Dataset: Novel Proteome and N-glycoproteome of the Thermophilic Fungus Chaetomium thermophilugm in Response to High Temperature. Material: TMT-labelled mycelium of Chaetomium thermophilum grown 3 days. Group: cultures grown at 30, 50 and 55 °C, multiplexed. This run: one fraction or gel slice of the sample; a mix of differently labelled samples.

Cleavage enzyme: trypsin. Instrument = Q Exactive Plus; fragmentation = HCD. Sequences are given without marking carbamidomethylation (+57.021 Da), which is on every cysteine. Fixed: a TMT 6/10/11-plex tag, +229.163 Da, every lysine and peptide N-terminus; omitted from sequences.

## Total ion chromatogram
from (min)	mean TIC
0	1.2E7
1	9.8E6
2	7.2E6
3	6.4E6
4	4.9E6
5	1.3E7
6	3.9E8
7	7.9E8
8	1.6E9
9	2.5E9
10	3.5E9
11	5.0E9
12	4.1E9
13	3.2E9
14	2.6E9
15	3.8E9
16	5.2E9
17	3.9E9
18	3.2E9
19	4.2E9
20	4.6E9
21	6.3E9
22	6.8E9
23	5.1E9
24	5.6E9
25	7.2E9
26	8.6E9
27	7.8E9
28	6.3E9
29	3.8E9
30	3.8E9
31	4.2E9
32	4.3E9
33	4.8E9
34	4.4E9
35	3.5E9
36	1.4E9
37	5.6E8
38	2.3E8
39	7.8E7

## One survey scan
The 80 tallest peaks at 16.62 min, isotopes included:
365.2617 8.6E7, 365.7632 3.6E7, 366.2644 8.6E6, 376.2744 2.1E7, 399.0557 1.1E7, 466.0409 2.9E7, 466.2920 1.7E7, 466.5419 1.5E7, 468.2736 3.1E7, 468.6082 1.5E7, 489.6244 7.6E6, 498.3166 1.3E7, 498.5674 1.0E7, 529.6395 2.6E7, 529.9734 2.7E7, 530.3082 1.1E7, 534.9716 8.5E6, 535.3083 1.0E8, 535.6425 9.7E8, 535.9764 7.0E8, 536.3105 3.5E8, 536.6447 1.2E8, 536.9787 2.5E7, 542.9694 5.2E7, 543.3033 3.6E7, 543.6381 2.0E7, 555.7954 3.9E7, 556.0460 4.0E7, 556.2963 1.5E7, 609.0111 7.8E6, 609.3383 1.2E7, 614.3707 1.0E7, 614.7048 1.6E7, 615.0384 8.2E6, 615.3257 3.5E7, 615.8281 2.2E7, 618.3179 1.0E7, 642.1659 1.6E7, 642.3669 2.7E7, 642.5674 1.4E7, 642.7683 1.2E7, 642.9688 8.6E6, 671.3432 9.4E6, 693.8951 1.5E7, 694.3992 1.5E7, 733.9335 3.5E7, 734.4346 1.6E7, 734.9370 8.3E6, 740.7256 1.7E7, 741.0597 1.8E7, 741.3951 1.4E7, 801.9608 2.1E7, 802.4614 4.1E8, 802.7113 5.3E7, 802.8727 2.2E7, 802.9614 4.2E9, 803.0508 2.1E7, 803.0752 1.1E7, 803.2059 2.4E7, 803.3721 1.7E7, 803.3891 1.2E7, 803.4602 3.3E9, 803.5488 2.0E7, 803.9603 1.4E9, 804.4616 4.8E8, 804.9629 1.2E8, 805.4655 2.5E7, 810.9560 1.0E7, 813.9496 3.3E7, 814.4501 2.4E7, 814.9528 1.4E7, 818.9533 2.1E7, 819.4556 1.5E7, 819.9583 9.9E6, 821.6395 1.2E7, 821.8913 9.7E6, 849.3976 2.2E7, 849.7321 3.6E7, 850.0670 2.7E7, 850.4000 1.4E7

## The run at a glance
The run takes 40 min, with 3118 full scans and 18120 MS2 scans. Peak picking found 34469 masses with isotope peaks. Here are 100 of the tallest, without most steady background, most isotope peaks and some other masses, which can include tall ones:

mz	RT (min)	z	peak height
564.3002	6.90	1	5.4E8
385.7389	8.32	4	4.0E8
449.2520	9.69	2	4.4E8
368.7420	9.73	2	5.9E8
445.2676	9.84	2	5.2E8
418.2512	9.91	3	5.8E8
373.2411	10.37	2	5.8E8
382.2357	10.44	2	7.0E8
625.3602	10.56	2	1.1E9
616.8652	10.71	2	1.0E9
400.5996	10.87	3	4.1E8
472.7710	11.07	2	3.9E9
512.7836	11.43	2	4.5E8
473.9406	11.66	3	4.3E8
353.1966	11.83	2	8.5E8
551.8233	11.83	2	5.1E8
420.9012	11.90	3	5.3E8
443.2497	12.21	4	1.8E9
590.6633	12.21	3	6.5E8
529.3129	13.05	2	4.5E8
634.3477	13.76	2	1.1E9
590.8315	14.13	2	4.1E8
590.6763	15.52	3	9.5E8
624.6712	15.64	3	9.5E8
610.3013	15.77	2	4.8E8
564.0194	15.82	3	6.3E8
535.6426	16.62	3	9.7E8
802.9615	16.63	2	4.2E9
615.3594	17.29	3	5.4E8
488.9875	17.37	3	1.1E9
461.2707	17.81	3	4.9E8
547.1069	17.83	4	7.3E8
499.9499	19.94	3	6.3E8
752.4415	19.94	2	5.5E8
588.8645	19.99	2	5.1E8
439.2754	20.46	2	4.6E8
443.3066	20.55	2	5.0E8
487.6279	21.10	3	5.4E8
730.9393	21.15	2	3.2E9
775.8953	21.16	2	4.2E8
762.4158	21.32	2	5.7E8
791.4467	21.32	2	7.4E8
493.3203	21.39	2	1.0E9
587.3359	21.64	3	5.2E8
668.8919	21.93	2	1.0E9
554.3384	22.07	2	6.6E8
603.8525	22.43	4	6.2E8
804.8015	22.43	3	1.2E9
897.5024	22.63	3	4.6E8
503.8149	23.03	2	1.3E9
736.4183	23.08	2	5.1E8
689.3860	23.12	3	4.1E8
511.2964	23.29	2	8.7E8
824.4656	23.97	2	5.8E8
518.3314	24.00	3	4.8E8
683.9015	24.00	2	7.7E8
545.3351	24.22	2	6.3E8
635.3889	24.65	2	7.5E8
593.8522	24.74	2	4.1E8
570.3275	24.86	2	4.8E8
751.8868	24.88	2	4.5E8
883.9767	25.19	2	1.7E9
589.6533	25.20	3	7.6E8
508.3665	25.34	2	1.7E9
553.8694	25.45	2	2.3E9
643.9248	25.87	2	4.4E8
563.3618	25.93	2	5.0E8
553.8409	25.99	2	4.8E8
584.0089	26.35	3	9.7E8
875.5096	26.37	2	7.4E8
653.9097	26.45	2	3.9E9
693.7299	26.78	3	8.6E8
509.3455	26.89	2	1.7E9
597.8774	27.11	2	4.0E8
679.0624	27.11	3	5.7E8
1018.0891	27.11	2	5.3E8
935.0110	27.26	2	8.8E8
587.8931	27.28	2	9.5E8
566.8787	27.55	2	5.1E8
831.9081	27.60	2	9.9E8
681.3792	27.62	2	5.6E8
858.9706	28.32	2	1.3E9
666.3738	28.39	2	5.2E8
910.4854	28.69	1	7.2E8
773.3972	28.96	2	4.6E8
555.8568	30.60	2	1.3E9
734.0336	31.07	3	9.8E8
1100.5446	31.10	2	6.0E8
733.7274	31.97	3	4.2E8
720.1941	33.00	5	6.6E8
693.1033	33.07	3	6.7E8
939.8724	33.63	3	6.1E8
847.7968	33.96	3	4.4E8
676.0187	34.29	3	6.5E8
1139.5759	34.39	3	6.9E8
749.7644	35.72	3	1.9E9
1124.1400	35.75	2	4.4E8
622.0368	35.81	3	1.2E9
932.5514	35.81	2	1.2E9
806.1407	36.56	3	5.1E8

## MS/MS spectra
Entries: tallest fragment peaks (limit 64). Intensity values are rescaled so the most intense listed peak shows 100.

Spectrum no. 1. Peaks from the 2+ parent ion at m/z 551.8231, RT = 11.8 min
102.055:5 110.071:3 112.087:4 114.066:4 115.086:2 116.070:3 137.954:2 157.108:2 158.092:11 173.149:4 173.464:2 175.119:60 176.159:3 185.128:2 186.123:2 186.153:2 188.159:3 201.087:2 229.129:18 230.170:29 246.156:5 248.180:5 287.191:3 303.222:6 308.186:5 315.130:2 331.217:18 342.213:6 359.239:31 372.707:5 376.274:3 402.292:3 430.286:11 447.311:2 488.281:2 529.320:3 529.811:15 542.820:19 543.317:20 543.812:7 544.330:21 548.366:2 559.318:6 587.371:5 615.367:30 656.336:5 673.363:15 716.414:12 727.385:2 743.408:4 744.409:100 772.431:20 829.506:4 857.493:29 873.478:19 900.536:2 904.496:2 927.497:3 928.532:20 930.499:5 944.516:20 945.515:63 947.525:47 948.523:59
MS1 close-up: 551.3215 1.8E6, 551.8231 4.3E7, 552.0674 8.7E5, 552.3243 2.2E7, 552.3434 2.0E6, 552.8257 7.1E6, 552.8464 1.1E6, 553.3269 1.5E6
Leading candidate: TVNAEIAR
Assignment confidence: 0.99
Protein: pyridoxal 5'-phosphate synthase (glutamine hydrolyzing) (CTHT_0037170, G0S7V9, Chaetomium thermophilum)
Peak labels: 744.409 -> b5 | 175.119 -> y1 | 359.239 -> y3 | 615.367 -> b4 | 230.170 -> tag ion | 857.493 -> b6 | 544.330 -> b3 | 772.431 -> y7 | 928.532 -> b7 | 543.317 -> parent-H2O(2+)+i | 542.820 -> parent-H2O(2+) | 229.129 -> y2-NH3 | 331.217 -> b1 | 673.363 -> y6 | 716.414 -> a5 | 158.092 -> y1-NH3 | 430.286 -> b2 | 303.222 -> a1 | 559.318 -> y5 | 342.213 -> y3-NH3 | 246.156 -> y2 | 102.055 -> imm. E | 656.336 -> y6-NH3 | 587.371 -> a4 | 112.087 -> imm. R-NH3 | 402.292 -> a2 | 157.108 -> y1-H2O | 315.130 -> internal NAE | 488.281 -> y4 | 727.385 -> b5-NH3 | 185.128 -> internal IA | 201.087 -> internal AE | 900.536 -> a7

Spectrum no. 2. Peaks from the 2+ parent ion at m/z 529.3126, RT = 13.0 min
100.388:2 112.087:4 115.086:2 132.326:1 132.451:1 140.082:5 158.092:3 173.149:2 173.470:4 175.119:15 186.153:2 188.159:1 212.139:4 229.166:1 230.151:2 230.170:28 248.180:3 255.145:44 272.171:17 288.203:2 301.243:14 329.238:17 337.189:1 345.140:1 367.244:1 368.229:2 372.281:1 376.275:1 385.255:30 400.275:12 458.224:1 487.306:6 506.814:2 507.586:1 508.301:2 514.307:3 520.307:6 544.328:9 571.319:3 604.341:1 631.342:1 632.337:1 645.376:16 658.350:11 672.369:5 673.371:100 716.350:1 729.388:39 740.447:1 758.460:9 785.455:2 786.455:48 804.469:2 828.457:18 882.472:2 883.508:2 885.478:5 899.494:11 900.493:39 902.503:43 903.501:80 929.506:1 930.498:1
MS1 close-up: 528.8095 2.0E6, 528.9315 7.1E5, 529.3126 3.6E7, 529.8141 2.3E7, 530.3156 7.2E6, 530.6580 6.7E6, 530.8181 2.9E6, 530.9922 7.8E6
Leading candidate: VASGEIPR
Assignment confidence: 0.99
Protein: Serine hydroxymethyltransferase (CTHT_0016310, G0S282, Chaetomium thermophilum)
Peak labels: 673.371 -> b5 | 786.455 -> b6 | 255.145 -> y2-NH3 | 729.388 -> y7 | 385.255 -> y3 | 230.170 -> tag ion | 272.171 -> y2 | 329.238 -> b1 | 645.376 -> a5 | 175.119 -> y1 | 301.243 -> a1 | 400.275 -> b2 | 658.350 -> y6 | 544.328 -> b4 | 758.460 -> a6 | 520.307 -> parent-H2O(2+) | 487.306 -> b3 | 112.087 -> imm. R-NH3 | 158.092 -> y1-NH3 | 571.319 -> y5 | 883.508 -> b7 | 368.229 -> y3-NH3 | 372.281 -> a2 | 345.140 -> internal ASGE | 367.244 -> y3-H2O

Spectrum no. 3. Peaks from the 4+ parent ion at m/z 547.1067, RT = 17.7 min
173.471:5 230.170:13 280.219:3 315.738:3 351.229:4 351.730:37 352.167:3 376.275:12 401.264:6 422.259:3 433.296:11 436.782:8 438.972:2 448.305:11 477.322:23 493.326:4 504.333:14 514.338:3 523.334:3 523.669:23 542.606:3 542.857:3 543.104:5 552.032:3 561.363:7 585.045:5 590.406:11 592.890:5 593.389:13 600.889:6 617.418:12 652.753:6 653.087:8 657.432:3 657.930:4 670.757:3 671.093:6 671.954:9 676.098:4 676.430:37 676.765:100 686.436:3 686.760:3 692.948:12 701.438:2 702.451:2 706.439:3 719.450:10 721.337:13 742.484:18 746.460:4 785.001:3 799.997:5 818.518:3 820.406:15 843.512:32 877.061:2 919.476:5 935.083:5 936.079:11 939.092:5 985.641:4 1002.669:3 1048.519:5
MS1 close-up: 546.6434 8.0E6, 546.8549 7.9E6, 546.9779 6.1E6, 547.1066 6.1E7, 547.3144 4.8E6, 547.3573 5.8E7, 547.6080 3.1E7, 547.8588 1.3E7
Leading candidate: KDVALKPELAGK
Assignment confidence: 0.99
Protein: AB hydrolase-1 domain-containing protein (CTHT_0024670, G0S5L4, Chaetomium thermophilum)
Peak labels: 351.730 -> b2(2+) | 843.512 -> y6 | 523.669 -> b8(3+) | 742.484 -> y10(2+) | 504.333 -> y3 | 230.170 -> tag ion | 376.275 -> y1 | 692.948 -> y9(2+) | 617.418 -> y4 | 448.305 -> b6(3+) | 433.296 -> y2 | 671.954 -> b6(2+) | 436.782 -> b4(2+) | 561.363 -> b9(3+) | 600.889 -> y7(2+) | 401.264 -> b3(2+) | 585.045 -> b10(3+) | 799.997 -> y11(2+) | 543.104 -> parent-H2O(4+)+2i | 493.326 -> b5(2+) | 657.930 -> y8(2+)+i | 985.641 -> b5 | 746.460 -> y5 | 422.259 -> y6(2+) | 542.857 -> parent-H2O(4+)+i | 542.606 -> parent-H2O(4+) | 785.001 -> b8(2+) | 657.432 -> y8(2+) | 877.061 -> b10(2+) | 702.451 -> b2

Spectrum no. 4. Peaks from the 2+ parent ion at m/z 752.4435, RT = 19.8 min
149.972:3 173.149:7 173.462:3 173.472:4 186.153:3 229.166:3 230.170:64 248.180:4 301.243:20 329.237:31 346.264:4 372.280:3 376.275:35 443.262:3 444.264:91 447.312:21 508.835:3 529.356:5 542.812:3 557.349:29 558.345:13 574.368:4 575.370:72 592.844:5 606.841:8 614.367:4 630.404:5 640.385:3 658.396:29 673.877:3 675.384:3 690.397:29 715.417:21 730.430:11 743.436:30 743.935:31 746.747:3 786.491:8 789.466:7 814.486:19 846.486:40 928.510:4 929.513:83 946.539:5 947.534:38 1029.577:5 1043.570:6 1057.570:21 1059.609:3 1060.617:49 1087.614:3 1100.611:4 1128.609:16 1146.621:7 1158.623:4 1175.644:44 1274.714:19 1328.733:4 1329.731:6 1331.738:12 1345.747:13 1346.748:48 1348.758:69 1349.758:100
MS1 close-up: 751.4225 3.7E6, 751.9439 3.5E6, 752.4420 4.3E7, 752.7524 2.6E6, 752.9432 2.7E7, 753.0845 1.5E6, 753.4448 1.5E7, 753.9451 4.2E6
Leading candidate: VDLTGVDQAK
Assignment confidence: 0.99
Protein: 60S ribosomal protein L6 (CTHT_0009640, G0S0D6, Chaetomium thermophilum)
Peak labels: 444.264 -> b2 | 929.513 -> b7 | 575.370 -> y3 | 230.170 -> tag ion | 1060.617 -> y8 | 1175.644 -> y9 | 846.486 -> y6 | 947.534 -> y7 | 376.275 -> y1 | 329.237 -> b1 | 743.935 -> parent-H2O(2+)+i | 743.436 -> parent-H2O(2+) | 658.396 -> b4 | 690.397 -> y4 | 557.349 -> b3 | 715.417 -> b5 | 447.312 -> y2 | 1057.570 -> b8 | 301.243 -> a1 | 814.486 -> b6 | 1128.609 -> b9 | 558.345 -> y3-NH3 | 786.491 -> a6 | 789.466 -> y5 | 529.356 -> a3 | 630.404 -> a4 | 1029.577 -> a8 | 1158.623 -> y9-NH3 | 1100.611 -> a9 | 640.385 -> b4-H2O

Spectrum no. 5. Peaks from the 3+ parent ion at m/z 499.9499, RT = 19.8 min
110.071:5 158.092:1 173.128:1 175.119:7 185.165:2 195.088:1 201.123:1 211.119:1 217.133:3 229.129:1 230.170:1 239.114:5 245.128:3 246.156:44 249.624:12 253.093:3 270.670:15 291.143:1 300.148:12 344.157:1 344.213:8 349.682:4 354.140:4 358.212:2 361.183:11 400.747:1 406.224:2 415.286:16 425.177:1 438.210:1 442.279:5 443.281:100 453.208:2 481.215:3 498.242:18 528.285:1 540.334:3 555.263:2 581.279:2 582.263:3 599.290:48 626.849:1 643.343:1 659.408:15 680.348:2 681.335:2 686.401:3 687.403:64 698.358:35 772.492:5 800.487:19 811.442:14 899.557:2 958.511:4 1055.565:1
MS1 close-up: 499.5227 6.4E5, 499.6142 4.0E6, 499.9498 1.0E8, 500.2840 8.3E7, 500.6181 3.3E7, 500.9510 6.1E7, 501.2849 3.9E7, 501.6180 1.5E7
Leading candidate: GGVPFLVTHDAR
Assignment confidence: 0.99
Protein: 40S ribosomal protein S4 (CTHT_0012920, G0S1A6, Chaetomium thermophilum)
Peak labels: 443.281 -> b3 | 687.403 -> b5 | 599.290 -> y5 | 246.156 -> y2 | 698.358 -> y6 | 800.487 -> b6 | 498.242 -> y4 | 415.286 -> a3 | 659.408 -> a5 | 811.442 -> y7 | 249.624 -> y4(2+) | 300.148 -> y5(2+) | 361.183 -> y3 | 344.213 -> b2 | 175.119 -> y1 | 772.492 -> a6 | 110.071 -> imm. H | 239.114 -> internal TH | 354.140 -> internal THD | 349.682 -> y6(2+) | 958.511 -> y8 | 540.334 -> b4 | 253.093 -> internal HD | 217.133 -> internal PF-CO | 245.128 -> internal PF | 582.263 -> y5-NH3 | 481.215 -> y4-NH3 | 899.557 -> b7 | 680.348 -> y6-H2O | 681.335 -> y6-NH3 | 358.212 -> internal PFL | 406.224 -> y7(2+) | 581.279 -> y5-H2O | 453.208 -> internal VTHD | 626.849 -> b10(2+) | 229.129 -> y2-NH3 | 425.177 -> internal THDA | 291.143 -> y5-H2O(2+) | 201.123 -> internal VT | 158.092 -> y1-NH3 | 344.157 -> y3-NH3 | 1055.565 -> y9 | 528.285 -> y9(2+) | 230.170 -> tag ion | 211.119 -> internal TH-CO | 173.128 -> internal VT-CO

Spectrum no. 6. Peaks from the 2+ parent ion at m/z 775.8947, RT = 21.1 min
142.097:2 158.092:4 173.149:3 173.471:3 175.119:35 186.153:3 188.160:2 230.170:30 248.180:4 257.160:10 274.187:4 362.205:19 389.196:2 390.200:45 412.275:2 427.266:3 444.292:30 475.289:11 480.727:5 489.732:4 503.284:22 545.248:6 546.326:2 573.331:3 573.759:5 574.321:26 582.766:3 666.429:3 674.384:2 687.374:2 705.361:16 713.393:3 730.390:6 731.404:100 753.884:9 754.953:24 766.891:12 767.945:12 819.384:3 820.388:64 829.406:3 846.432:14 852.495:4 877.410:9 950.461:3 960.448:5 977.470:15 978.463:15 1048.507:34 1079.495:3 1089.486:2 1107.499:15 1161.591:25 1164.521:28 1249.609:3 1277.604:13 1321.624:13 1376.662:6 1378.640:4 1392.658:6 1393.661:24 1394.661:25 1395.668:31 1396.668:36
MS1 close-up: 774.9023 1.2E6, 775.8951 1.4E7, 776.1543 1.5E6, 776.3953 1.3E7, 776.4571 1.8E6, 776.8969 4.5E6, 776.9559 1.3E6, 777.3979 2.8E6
Leading candidate: CIAMDGTEGLVR
Assignment confidence: 0.99
Protein: ATP synthase subunit beta (CTHT_0006240, G0RYC9, Chaetomium thermophilum)
Peak labels: 731.404 -> y7 | 820.388 -> b5 | 390.200 -> b1 | 175.119 -> y1 | 1048.507 -> y10 | 230.170 -> tag ion | 444.292 -> y4 | 1164.521 -> b9 | 574.321 -> b3 | 1161.591 -> y11 | 503.284 -> b2 | 362.205 -> a1 | 705.361 -> b4 | 1107.499 -> b8 | 978.463 -> b7 | 977.470 -> y9 | 846.432 -> y8 | 1277.604 -> b10 | 766.891 -> parent-H2O(2+) | 475.289 -> a2 | 257.160 -> y2-NH3 | 877.410 -> b6 | 1376.662 -> b11 | 480.727 -> y9-NH3(2+) | 960.448 -> b7-H2O | 274.187 -> y2 | 158.092 -> y1-NH3 | 427.266 -> y4-NH3 | 1249.609 -> a10 | 829.406 -> y8-NH3 | 950.461 -> a7 | 573.331 -> y5 | 713.393 -> y7-H2O | 674.384 -> y6 | 1089.486 -> b8-H2O | 546.326 -> a3

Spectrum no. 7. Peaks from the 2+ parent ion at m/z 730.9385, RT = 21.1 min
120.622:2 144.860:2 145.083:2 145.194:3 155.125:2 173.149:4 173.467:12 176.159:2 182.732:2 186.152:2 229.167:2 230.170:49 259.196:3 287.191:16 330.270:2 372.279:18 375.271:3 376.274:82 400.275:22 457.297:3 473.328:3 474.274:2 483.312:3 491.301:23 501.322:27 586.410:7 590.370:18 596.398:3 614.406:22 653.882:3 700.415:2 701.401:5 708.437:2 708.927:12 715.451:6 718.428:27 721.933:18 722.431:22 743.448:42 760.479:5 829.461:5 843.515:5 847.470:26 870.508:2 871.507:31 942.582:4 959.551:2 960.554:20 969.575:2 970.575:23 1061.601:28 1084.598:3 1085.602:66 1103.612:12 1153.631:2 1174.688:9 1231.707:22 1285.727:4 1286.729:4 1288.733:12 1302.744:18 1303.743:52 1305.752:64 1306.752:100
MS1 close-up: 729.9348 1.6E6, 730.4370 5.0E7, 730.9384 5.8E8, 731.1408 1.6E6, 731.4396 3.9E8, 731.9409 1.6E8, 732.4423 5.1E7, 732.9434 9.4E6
Leading candidate: GLTLEQVDK
Assignment confidence: 0.99
Protein: Putative transporter protein (CTHT_0019260, G0S312, Chaetomium thermophilum)
Peak labels: 376.274 -> y1 | 1085.602 -> b8 | 230.170 -> tag ion | 743.448 -> b5 | 871.507 -> b6 | 1061.601 -> y7 | 501.322 -> b3 | 718.428 -> y4 | 847.470 -> y5 | 491.301 -> y2 | 970.575 -> b7 | 400.275 -> b2 | 614.406 -> b4 | 722.431 -> parent-NH3(2+) | 960.554 -> y6 | 721.933 -> parent-H2O(2+) | 372.279 -> a2 | 590.370 -> y3 | 287.191 -> b1 | 1174.688 -> y8 | 586.410 -> a4 | 715.451 -> a5 | 843.515 -> a6 | 701.401 -> y4-NH3 | 829.461 -> y5-H2O | 942.582 -> a7 | 473.328 -> a3 | 596.398 -> b4-H2O | 483.312 -> b3-H2O | 259.196 -> a1 | 700.415 -> y4-H2O | 474.274 -> y2-NH3

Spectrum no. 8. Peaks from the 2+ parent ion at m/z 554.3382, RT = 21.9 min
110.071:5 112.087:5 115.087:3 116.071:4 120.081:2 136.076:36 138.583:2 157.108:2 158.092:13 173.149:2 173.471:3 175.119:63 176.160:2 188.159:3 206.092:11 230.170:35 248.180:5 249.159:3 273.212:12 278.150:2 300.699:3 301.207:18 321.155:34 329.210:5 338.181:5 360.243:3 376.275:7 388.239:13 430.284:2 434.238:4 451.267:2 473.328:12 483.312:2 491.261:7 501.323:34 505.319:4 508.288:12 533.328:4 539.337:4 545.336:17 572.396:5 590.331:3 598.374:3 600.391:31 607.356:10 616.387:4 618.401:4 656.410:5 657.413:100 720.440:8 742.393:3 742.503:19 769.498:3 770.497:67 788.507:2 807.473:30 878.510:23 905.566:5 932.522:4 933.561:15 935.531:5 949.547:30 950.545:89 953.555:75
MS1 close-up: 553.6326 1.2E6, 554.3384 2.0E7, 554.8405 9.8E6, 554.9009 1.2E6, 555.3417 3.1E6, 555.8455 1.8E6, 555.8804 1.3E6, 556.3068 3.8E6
Leading candidate: ASLVGLYR
Assignment confidence: 0.99
Protein: Nuclear transport factor 2 (CTHT_0042790, G0SAM3, Chaetomium thermophilum)
Peak labels: 657.413 -> b5 | 770.497 -> b6 | 175.119 -> y1 | 136.076 -> imm. Y | 230.170 -> tag ion | 321.155 -> y2-NH3 | 501.323 -> b3 | 600.391 -> b4 | 807.473 -> y7 | 742.503 -> a6 | 301.207 -> b1 | 545.336 -> parent-H2O(2+) | 933.561 -> b7 | 388.239 -> b2 | 158.092 -> y1-NH3 | 273.212 -> a1 | 473.328 -> a3 | 508.288 -> y4 | 607.356 -> y5 | 720.440 -> y6 | 491.261 -> y4-NH3 | 572.396 -> a4 | 338.181 -> y2 | 112.087 -> imm. R-NH3 | 905.566 -> a7 | 434.238 -> y3-NH3 | 360.243 -> a2 | 590.331 -> y5-NH3 | 157.108 -> y1-H2O | 483.312 -> b3-H2O | 451.267 -> y3

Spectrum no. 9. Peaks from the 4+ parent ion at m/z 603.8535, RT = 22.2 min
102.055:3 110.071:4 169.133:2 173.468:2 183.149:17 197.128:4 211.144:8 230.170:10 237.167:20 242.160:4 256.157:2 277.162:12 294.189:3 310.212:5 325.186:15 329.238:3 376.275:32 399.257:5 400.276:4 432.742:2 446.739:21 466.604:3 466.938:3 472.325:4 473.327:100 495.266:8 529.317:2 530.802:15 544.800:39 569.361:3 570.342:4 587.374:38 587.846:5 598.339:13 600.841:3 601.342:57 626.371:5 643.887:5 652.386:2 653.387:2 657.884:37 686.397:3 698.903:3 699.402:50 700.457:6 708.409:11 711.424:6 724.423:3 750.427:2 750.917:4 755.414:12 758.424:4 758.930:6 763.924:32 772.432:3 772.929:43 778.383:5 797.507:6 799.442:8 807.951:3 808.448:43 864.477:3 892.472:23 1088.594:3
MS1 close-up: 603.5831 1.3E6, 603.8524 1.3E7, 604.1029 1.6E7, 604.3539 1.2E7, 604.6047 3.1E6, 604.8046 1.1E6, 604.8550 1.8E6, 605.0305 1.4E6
Leading candidate: VAPEEHPVLLTEAPINPK
Assignment confidence: 0.99
Protein: Actin (CTHT_0062070, G0SE15, Chaetomium thermophilum)
Peak labels: 473.327 -> y2 | 601.342 -> b9(2+) | 699.402 -> b11-H2O(2+) | 772.929 -> b12(2+) | 808.448 -> b13(2+) | 544.800 -> b8(2+) | 587.374 -> y3 | 657.884 -> b10(2+) | 763.924 -> b12-H2O(2+) | 376.275 -> y1 | 892.472 -> b6 | 446.739 -> b6(2+) | 237.167 -> y2(2+) | 183.149 -> internal PI-CO | 325.186 -> internal PIN | 755.414 -> b5 | 708.409 -> b11(2+) | 230.170 -> tag ion | 211.144 -> internal PI | 495.266 -> b7(2+) | 799.442 -> b13-H2O(2+) | 700.457 -> y4 | 797.507 -> y5 | 310.212 -> internal PVL | 399.257 -> y5(2+) | 626.371 -> b4 | 110.071 -> imm. H | 400.276 -> b2 | 197.128 -> internal PV | 570.342 -> y3-NH3 | 569.361 -> y3-H2O | 864.477 -> a6 | 329.238 -> b1 | 294.189 -> y3(2+) | 102.055 -> imm. E | 1088.594 -> b8 | 653.387 -> internal PVLLTE | 169.133 -> internal PV-CO

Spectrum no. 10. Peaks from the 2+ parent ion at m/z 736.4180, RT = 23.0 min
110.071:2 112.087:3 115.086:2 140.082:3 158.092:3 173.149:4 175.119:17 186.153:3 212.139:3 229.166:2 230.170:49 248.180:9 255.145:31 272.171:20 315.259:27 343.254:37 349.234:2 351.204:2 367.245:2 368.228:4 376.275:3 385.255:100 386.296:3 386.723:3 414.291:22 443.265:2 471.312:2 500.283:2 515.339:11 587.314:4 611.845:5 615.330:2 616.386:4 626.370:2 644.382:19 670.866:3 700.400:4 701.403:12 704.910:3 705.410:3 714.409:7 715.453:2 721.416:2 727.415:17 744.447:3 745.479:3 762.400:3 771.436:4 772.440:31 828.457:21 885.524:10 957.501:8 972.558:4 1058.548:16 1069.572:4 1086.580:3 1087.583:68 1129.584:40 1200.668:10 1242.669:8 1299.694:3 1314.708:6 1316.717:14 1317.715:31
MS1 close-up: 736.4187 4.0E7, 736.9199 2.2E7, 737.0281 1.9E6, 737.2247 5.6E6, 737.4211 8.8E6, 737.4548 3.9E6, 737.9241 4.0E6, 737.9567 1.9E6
Leading candidate: IATEGALSDLPR
Assignment confidence: 0.99
Protein: Serine-type endopeptidase-like protein (CTHT_0008160, G0RZZ4, Chaetomium thermophilum)
Peak labels: 385.255 -> y3 | 1087.583 -> b9 | 230.170 -> tag ion | 1129.584 -> y11 | 343.254 -> b1 | 772.440 -> b6 | 255.145 -> y2-NH3 | 315.259 -> a1 | 414.291 -> b2 | 828.457 -> y8 | 272.171 -> y2 | 644.382 -> b4 | 175.119 -> y1 | 727.415 -> parent-H2O(2+) | 1058.548 -> y10 | 701.403 -> b5 | 515.339 -> b3 | 885.524 -> b7 | 1200.668 -> b10 | 957.501 -> y9 | 700.400 -> y6 | 771.436 -> y7 | 368.228 -> y3-NH3 | 1069.572 -> b9-H2O | 972.558 -> b8 | 616.386 -> a4 | 587.314 -> y5 | 744.447 -> a6 | 158.092 -> y1-NH3 | 112.087 -> imm. R-NH3 | 386.296 -> a2 | 500.283 -> y4 | 367.245 -> y3-H2O | 626.370 -> b4-H2O

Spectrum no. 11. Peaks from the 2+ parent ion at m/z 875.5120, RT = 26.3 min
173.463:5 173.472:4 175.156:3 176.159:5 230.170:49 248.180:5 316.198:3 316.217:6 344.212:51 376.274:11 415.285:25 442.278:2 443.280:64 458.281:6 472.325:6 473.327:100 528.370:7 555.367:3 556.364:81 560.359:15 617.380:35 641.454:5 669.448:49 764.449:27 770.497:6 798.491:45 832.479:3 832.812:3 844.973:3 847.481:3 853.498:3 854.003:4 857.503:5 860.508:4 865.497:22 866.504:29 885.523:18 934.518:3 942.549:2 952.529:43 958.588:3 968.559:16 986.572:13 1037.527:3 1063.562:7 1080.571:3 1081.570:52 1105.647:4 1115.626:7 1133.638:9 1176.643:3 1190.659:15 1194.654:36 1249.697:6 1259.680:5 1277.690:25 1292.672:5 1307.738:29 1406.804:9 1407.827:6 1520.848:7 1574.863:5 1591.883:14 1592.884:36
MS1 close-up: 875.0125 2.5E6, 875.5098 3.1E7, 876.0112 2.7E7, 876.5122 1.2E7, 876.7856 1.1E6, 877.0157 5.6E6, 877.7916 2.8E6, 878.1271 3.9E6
Leading candidate: NVLIESTFGSPK
Assignment confidence: 0.99
Protein: Mitochondrial heat shock protein 60-like protein (CTHT_0006080, G0RYB3, Chaetomium thermophilum)
Peak labels: 473.327 -> y2 | 556.364 -> b3 | 443.280 -> b2 | 1081.570 -> y8 | 344.212 -> b1 | 669.448 -> b4 | 230.170 -> tag ion | 798.491 -> b5 | 952.529 -> y7 | 1194.654 -> y9 | 617.380 -> y4 | 1307.738 -> y10 | 866.504 -> parent-H2O(2+) | 764.449 -> y5 | 415.285 -> a2 | 1277.690 -> b10 | 865.497 -> y6 | 885.523 -> b6 | 968.559 -> b7-H2O | 560.359 -> y3 | 1190.659 -> b9 | 986.572 -> b7 | 376.274 -> y1 | 1133.638 -> b8 | 1406.804 -> y11 | 528.370 -> a3 | 1115.626 -> b8-H2O | 1063.562 -> y8-H2O | 1249.697 -> a10 | 316.217 -> a1 | 770.497 -> a5 | 1259.680 -> b10-H2O | 641.454 -> a4 | 1105.647 -> a8 | 1176.643 -> y9-H2O | 847.481 -> y6-H2O | 934.518 -> y7-H2O

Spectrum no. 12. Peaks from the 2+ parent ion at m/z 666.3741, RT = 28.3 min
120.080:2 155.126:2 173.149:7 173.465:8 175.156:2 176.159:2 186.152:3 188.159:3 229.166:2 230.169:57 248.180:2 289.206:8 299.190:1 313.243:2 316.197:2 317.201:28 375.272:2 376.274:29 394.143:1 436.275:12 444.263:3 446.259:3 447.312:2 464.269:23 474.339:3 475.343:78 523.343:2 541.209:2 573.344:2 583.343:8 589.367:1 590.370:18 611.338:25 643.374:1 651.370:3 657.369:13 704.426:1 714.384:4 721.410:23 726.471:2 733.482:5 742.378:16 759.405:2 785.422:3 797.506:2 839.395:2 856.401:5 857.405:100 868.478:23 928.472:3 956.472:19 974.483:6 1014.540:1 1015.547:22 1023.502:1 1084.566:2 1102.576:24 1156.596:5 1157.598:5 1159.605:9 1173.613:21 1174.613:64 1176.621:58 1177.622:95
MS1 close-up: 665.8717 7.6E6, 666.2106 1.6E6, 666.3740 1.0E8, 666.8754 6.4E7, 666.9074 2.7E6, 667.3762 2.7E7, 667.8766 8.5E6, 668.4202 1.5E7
Leading candidate: SFFMDVK
Assignment confidence: 0.99
Protein: Ribosomal protein s27-like protein (CTHT_0014630, G0S1S4, Chaetomium thermophilum)
Peak labels: 857.405 -> b5 | 475.343 -> y2 | 230.169 -> tag ion | 376.274 -> y1 | 317.201 -> b1 | 611.338 -> b3 | 868.478 -> y5 | 721.410 -> y4 | 464.269 -> b2 | 1015.547 -> y6 | 956.472 -> b6 | 590.370 -> y3 | 742.378 -> b4 | 657.369 -> parent-H2O(2+) | 436.275 -> a2 | 289.206 -> a1 | 583.343 -> a3 | 714.384 -> a4 | 928.472 -> a6 | 446.259 -> b2-H2O | 541.209 -> internal FFMD | 839.395 -> b5-H2O | 120.080 -> imm. F | 573.344 -> y3-NH3 | 394.143 -> internal FMD

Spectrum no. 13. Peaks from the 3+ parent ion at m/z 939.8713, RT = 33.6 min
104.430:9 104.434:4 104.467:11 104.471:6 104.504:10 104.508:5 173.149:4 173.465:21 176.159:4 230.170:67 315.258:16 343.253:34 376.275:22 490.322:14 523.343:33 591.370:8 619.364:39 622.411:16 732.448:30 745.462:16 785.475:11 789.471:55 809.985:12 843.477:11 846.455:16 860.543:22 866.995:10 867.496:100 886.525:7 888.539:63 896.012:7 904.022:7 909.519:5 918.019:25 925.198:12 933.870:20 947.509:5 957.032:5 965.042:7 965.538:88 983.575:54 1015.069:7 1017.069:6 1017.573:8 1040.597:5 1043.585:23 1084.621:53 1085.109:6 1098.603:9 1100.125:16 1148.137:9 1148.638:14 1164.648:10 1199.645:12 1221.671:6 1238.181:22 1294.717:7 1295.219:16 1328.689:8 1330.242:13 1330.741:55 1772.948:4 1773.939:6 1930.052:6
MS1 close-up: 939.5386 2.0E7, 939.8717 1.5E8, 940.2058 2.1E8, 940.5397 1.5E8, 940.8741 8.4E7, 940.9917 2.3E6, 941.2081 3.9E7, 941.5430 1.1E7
Leading candidate: LFELGVPFKEDTPTYVFK
Assignment confidence: 0.99
Protein: Peroxidase (CTHT_0054130, G0SBM7, Chaetomium thermophilum)
Peak labels: 867.496 -> b11(2+) | 965.538 -> y12(2+) | 230.170 -> tag ion | 888.539 -> b6 | 789.471 -> b5 | 983.575 -> y6 | 1084.621 -> y7 | 619.364 -> b3 | 343.253 -> b1 | 523.343 -> y2 | 732.448 -> b4 | 918.019 -> b12(2+) | 1043.585 -> y14(2+) | 860.543 -> a6 | 1238.181 -> y17(2+) | 376.275 -> y1 | 933.870 -> parent-H2O(3+) | 846.455 -> internal PFKED | 315.258 -> a1 | 1100.125 -> y15(2+) | 745.462 -> b9(2+) | 622.411 -> y3 | 1148.638 -> b16(2+)+i | 490.322 -> b2 | 809.985 -> b10(2+) | 1199.645 -> y8 | 785.475 -> y4 | 843.477 -> y10(2+) | 1164.648 -> y16(2+) | 1098.603 -> b15(2+) | 1148.137 -> b16(2+) | 591.370 -> a3 | 1328.689 -> y9 | 1017.573 -> b14(2+)+i | 1015.069 -> y13(2+) | 886.525 -> y5 | 1930.052 -> y12 | 1017.069 -> b14(2+) | 1221.671 -> b17(2+) | 957.032 -> y12-NH3(2+)

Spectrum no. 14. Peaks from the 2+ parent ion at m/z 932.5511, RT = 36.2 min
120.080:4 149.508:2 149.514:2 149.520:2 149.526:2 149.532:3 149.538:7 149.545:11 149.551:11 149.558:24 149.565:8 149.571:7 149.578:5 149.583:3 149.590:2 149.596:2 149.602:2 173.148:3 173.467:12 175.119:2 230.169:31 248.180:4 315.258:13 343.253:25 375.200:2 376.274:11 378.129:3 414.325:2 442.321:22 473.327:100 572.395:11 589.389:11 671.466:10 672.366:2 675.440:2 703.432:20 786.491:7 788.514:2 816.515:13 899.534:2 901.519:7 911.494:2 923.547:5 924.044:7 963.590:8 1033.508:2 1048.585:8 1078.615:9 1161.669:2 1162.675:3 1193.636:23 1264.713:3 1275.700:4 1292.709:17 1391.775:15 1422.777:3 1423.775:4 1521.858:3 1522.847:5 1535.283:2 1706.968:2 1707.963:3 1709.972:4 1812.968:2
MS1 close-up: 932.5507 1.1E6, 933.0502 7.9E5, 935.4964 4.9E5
Leading candidate: IVFNLFDDVVPK
Assignment confidence: 0.99
Protein: Peptidyl-prolyl cis-trans isomerase (CTHT_0055370, G0SBZ8, Chaetomium thermophilum)
Peak labels: 473.327 -> y2 | 230.169 -> tag ion | 343.253 -> b1 | 1193.636 -> b8 | 442.321 -> b2 | 703.432 -> b4 | 1292.709 -> b9 | 1391.775 -> b10 | 315.258 -> a1 | 816.515 -> b5 | 589.389 -> b3 | 376.274 -> y1 | 572.395 -> y3 | 671.466 -> y4 | 1078.615 -> b7 | 1048.585 -> y7 | 963.590 -> b6 | 924.044 -> parent-NH3(2+) | 786.491 -> y5 | 901.519 -> y6 | 923.547 -> parent-H2O(2+) | 1423.775 -> y10+i | 120.080 -> imm. F | 1275.700 -> y9 | 1162.675 -> y8+i | 1264.713 -> a9 | 378.129 -> internal FDD | 1422.777 -> y10 | 1521.858 -> y11 | 1161.669 -> y8 | 414.325 -> a2 | 675.440 -> a4 | 375.200 -> internal FNL

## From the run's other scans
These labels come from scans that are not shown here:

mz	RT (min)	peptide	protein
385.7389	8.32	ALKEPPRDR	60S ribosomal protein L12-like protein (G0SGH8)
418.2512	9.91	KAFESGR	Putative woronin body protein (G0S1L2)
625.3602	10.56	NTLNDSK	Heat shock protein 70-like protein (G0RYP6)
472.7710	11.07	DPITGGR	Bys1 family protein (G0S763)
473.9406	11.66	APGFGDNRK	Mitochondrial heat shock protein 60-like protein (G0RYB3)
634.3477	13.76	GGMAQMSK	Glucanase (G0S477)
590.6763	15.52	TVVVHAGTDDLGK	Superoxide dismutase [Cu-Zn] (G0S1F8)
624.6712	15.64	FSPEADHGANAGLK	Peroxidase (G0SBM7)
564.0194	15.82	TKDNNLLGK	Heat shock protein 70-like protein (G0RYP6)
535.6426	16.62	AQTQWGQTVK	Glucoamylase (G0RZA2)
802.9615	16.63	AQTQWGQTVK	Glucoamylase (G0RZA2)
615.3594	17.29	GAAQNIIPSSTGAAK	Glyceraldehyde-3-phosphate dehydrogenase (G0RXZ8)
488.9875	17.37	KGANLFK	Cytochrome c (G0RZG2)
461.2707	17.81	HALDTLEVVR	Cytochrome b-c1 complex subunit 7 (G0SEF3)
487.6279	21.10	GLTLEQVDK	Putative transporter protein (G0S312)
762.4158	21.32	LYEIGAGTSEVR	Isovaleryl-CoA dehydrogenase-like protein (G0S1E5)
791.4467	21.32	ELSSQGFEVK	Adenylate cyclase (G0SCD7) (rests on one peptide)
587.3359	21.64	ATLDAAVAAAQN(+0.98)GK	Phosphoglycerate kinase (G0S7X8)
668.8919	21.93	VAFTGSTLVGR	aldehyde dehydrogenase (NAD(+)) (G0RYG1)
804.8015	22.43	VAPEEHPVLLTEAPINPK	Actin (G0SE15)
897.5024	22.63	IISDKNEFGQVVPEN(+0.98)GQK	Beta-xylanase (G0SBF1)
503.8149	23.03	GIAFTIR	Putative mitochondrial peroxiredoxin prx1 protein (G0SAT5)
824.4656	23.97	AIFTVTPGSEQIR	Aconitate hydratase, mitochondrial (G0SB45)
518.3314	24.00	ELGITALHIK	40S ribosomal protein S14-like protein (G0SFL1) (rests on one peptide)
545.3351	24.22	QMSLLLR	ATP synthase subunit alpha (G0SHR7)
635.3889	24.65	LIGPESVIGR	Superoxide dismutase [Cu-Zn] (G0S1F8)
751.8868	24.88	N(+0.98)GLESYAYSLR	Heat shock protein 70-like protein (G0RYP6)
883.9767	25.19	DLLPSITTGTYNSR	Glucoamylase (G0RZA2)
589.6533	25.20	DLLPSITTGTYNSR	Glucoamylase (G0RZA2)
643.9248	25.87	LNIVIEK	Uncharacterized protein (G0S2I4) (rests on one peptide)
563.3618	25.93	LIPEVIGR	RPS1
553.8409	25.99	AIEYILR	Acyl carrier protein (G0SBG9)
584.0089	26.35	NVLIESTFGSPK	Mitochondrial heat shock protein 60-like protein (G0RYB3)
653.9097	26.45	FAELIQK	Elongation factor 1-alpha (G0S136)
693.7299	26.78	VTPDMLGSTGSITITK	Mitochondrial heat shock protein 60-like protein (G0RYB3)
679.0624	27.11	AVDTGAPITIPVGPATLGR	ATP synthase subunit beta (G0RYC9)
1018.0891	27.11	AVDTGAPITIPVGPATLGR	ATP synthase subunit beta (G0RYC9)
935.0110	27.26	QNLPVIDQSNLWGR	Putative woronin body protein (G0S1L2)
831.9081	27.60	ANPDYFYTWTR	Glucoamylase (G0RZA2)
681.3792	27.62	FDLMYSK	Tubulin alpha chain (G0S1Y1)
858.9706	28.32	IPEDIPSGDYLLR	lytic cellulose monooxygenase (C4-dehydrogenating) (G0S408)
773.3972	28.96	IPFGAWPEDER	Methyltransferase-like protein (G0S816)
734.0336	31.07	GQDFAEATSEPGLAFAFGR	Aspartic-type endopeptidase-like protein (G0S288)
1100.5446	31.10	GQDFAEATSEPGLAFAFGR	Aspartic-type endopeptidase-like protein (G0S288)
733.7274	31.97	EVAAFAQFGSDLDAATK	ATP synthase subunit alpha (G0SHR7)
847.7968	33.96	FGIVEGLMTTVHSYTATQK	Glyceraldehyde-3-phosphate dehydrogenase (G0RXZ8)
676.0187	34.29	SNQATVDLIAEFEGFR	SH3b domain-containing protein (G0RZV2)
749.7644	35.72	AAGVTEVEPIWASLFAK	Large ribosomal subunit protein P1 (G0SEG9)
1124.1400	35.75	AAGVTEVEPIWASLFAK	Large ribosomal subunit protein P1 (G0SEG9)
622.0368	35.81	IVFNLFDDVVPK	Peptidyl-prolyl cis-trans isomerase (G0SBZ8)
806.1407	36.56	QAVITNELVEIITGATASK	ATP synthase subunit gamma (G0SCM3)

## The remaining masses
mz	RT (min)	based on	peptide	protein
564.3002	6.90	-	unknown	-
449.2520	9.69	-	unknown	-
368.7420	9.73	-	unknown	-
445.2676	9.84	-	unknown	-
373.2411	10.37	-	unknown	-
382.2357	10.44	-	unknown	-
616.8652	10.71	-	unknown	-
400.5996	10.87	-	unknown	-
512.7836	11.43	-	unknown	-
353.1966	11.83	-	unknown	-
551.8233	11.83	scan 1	TVNAEIAR	pyridoxal 5'-phosphate synthase (glutamine hydrolyzing) (G0S7V9)
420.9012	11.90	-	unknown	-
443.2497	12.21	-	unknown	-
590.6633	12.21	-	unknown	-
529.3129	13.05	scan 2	VASGEIPR	Serine hydroxymethyltransferase (G0S282)
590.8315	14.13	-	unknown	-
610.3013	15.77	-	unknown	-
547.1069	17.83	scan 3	KDVALKPELAGK	AB hydrolase-1 domain-containing protein (G0S5L4)
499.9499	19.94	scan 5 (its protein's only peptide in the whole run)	GGVPFLVTHDAR	40S ribosomal protein S4 (G0S1A6) (rests on one peptide)
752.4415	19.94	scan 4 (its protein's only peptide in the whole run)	VDLTGVDQAK	60S ribosomal protein L6 (G0S0D6) (rests on one peptide)
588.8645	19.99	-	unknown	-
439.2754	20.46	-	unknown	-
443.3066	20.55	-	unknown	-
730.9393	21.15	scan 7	GLTLEQVDK	Putative transporter protein (G0S312)
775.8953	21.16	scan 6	CIAMDGTEGLVR	ATP synthase subunit beta (G0RYC9)
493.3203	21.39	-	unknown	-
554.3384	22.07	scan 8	ASLVGLYR	Nuclear transport factor 2 (G0SAM3)
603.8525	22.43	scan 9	VAPEEHPVLLTEAPINPK	Actin (G0SE15)
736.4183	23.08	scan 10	IATEGALSDLPR	Serine-type endopeptidase-like protein (G0RZZ4)
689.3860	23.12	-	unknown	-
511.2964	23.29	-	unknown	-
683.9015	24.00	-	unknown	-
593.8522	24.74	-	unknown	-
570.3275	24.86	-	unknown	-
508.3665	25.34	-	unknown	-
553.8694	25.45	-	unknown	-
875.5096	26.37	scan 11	NVLIESTFGSPK	Mitochondrial heat shock protein 60-like protein (G0RYB3)
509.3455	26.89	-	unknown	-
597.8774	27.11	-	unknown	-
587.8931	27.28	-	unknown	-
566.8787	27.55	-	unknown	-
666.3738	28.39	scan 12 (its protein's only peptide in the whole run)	SFFMDVK	Ribosomal protein s27-like protein (G0S1S4) (rests on one peptide)
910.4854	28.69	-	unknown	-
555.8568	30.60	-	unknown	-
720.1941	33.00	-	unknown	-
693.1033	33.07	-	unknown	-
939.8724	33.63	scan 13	LFELGVPFKEDTPTYVFK	Peroxidase (G0SBM7)
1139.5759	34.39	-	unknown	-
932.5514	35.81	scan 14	IVFNLFDDVVPK	Peptidyl-prolyl cis-trans isomerase (G0SBZ8)

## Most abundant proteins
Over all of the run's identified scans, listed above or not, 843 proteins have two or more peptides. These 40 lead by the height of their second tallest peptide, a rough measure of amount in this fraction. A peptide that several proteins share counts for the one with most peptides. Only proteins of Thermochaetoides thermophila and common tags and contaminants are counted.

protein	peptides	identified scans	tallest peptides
Glucoamylase (CTHT_0002240, G0RZA2, Chaetomium thermophilum)	21	55	4.2E9 1.7E9 9.9E8
Mitochondrial heat shock protein 60-like protein (CTHT_0006080, G0RYB3, Chaetomium thermophilum)	16	43	9.7E8 8.6E8 4.3E8
Superoxide dismutase [Cu-Zn] (CTHT_0013440, G0S1F8, Chaetomium thermophilum)	2	5	9.5E8 7.5E8
Heat shock protein 70-like protein (CTHT_0007430, G0RYP6, Chaetomium thermophilum)	9	26	1.1E9 6.3E8 4.5E8
Peroxidase (CTHT_0054130, G0SBM7, Chaetomium thermophilum)	6	17	9.5E8 6.1E8 1.4E7
Putative woronin body protein (CTHT_0014000, G0S1L2, Chaetomium thermophilum)	3	9	8.8E8 5.8E8 2.8E7
ATP synthase subunit beta (CTHT_0006240, G0RYC9, Chaetomium thermophilum)	10	29	1.9E9 5.7E8 4.2E8
Glyceraldehyde-3-phosphate dehydrogenase (CTHT_0004880, G0RXZ8, Chaetomium thermophilum)	9	45	5.4E8 4.4E8 3.7E8
ATP synthase subunit alpha (CTHT_0073120, G0SHR7, Chaetomium thermophilum)	6	23	6.3E8 4.2E8 1.6E7
Peptidyl-prolyl cis-trans isomerase (CTHT_0055370, G0SBZ8, Chaetomium thermophilum)	5	19	1.2E9 3.6E8 1.4E7
Elongation factor 1-alpha (CTHT_0012210, G0S136, Chaetomium thermophilum)	17	58	3.9E9 3.2E8 2.4E8
aldehyde dehydrogenase (NAD(+)) (CTHT_0006570, G0RYG1, Chaetomium thermophilum)	15	23	1.0E9 2.8E8 1.1E8
pyridoxal 5'-phosphate synthase (glutamine hydrolyzing) (CTHT_0037170, G0S7V9, Chaetomium thermophilum)	4	8	5.1E8 2.8E8 5.5E7
Putative transporter protein (CTHT_0019260, G0S312, Chaetomium thermophilum)	3	7	3.2E9 2.7E8 2.2E7
Putative heat shock protein (CTHT_0042100, G0SAF6, Chaetomium thermophilum)	5	8	2.8E8 2.6E8 8.5E7
AB hydrolase-1 domain-containing protein (CTHT_0024670, G0S5L4, Chaetomium thermophilum)	6	12	7.3E8 2.5E8 8.6E6
Ribosome-associated molecular chaperone SSB1 (SSB1, G0SCU5, Chaetomium thermophilum)	6	10	2.4E8 2.3E8 1.4E8
Putative mitochondrial peroxiredoxin prx1 protein (CTHT_0047710, G0SAT5, Chaetomium thermophilum)	4	14	1.3E9 1.9E8 3.9E6
Elongation factor 2 (CTHT_0033570, G0S5T7, Chaetomium thermophilum)	8	20	2.4E8 1.8E8 6.8E7
Probable enoyl-CoA hydratase, mitochondrial (CTHT_0070770, G0SFG9, Chaetomium thermophilum)	2	7	2.0E8 1.7E8
Isocitrate dehydrogenase [NAD] subunit 1, mitochondrial (CTHT_0055800, G0SC38, Chaetomium thermophilum)	4	9	2.1E8 1.6E8 1.1E8
Methyltransferase-like protein (CTHT_0029030, G0S816, Chaetomium thermophilum)	3	10	4.6E8 1.5E8 1.4E7
Putative glycolipid transporter protein (CTHT_0030870, G0S465, Chaetomium thermophilum)	4	7	2.7E8 1.5E8 4.8E6
Calnexin-like protein (CTHT_0053590, G0SBH4, Chaetomium thermophilum)	7	15	1.7E8 1.4E8 2.1E7
40S ribosomal protein S3 (CTHT_0026360, G0S6I7, Chaetomium thermophilum)	4	10	2.2E8 1.4E8 3.5E7
Isochorismatase-like domain-containing protein (CTHT_0024050, G0S546, Chaetomium thermophilum)	3	7	1.6E8 1.4E8 5.9E6
Acyl carrier protein (CTHT_0050230, G0SBG9, Chaetomium thermophilum)	2	3	4.8E8 1.4E8
Histone H2B (CTHT_0048210, G0SAY2, Chaetomium thermophilum)	6	10	1.8E9 1.3E8 4.5E7
Obg-like ATPase 1 (CTHT_0053310, G0SDX2, Chaetomium thermophilum)	4	8	1.4E8 1.3E8 6.8E6
Large ribosomal subunit protein uL3 (CTHT_0004490, G0RXW1, Chaetomium thermophilum)	4	6	1.8E8 1.3E8 1.2E7
glutamate-5-semialdehyde dehydrogenase (CTHT_0051500, G0SDE5, Chaetomium thermophilum)	5	10	2.6E8 1.2E8 7.2E7
Saccharopine dehydrogenase [NAD(+), L-lysine-forming] (CTHT_0060440, G0SF14, Chaetomium thermophilum)	5	8	1.5E8 1.2E8 1.7E7
Non-histone chromosomal protein 6 (CTHT_0010300, G0S0K1, Chaetomium thermophilum)	3	6	2.5E8 1.2E8 1.4E7
SUI1 domain-containing protein (CTHT_0011990, G0S115, Chaetomium thermophilum)	2	5	1.3E8 1.2E8
Putative heat shock protein (CTHT_0058070, G0SCQ6, Chaetomium thermophilum)	2	2	1.3E8 1.2E8
Aspartic-type endopeptidase-like protein (CTHT_0016370, G0S288, Chaetomium thermophilum)	7	16	9.8E8 1.1E8 3.9E7
Probable Xaa-Pro aminopeptidase P (CTHT_0022480, G0S4E0, Chaetomium thermophilum)	7	11	2.2E8 1.1E8 5.9E7
Eukaryotic translation initiation factor 3 subunit I (TIF34, G0S9H3, Chaetomium thermophilum)	5	8	1.1E8 1.1E8 1.3E7
Catalase-peroxidase (katG, G0SFS6, Chaetomium thermophilum)	4	6	3.4E8 1.1E8 4.7E7
40S ribosomal protein S19-like protein (CTHT_0071200, G0SFK8, Chaetomium thermophilum)	2	3	2.0E8 1.1E8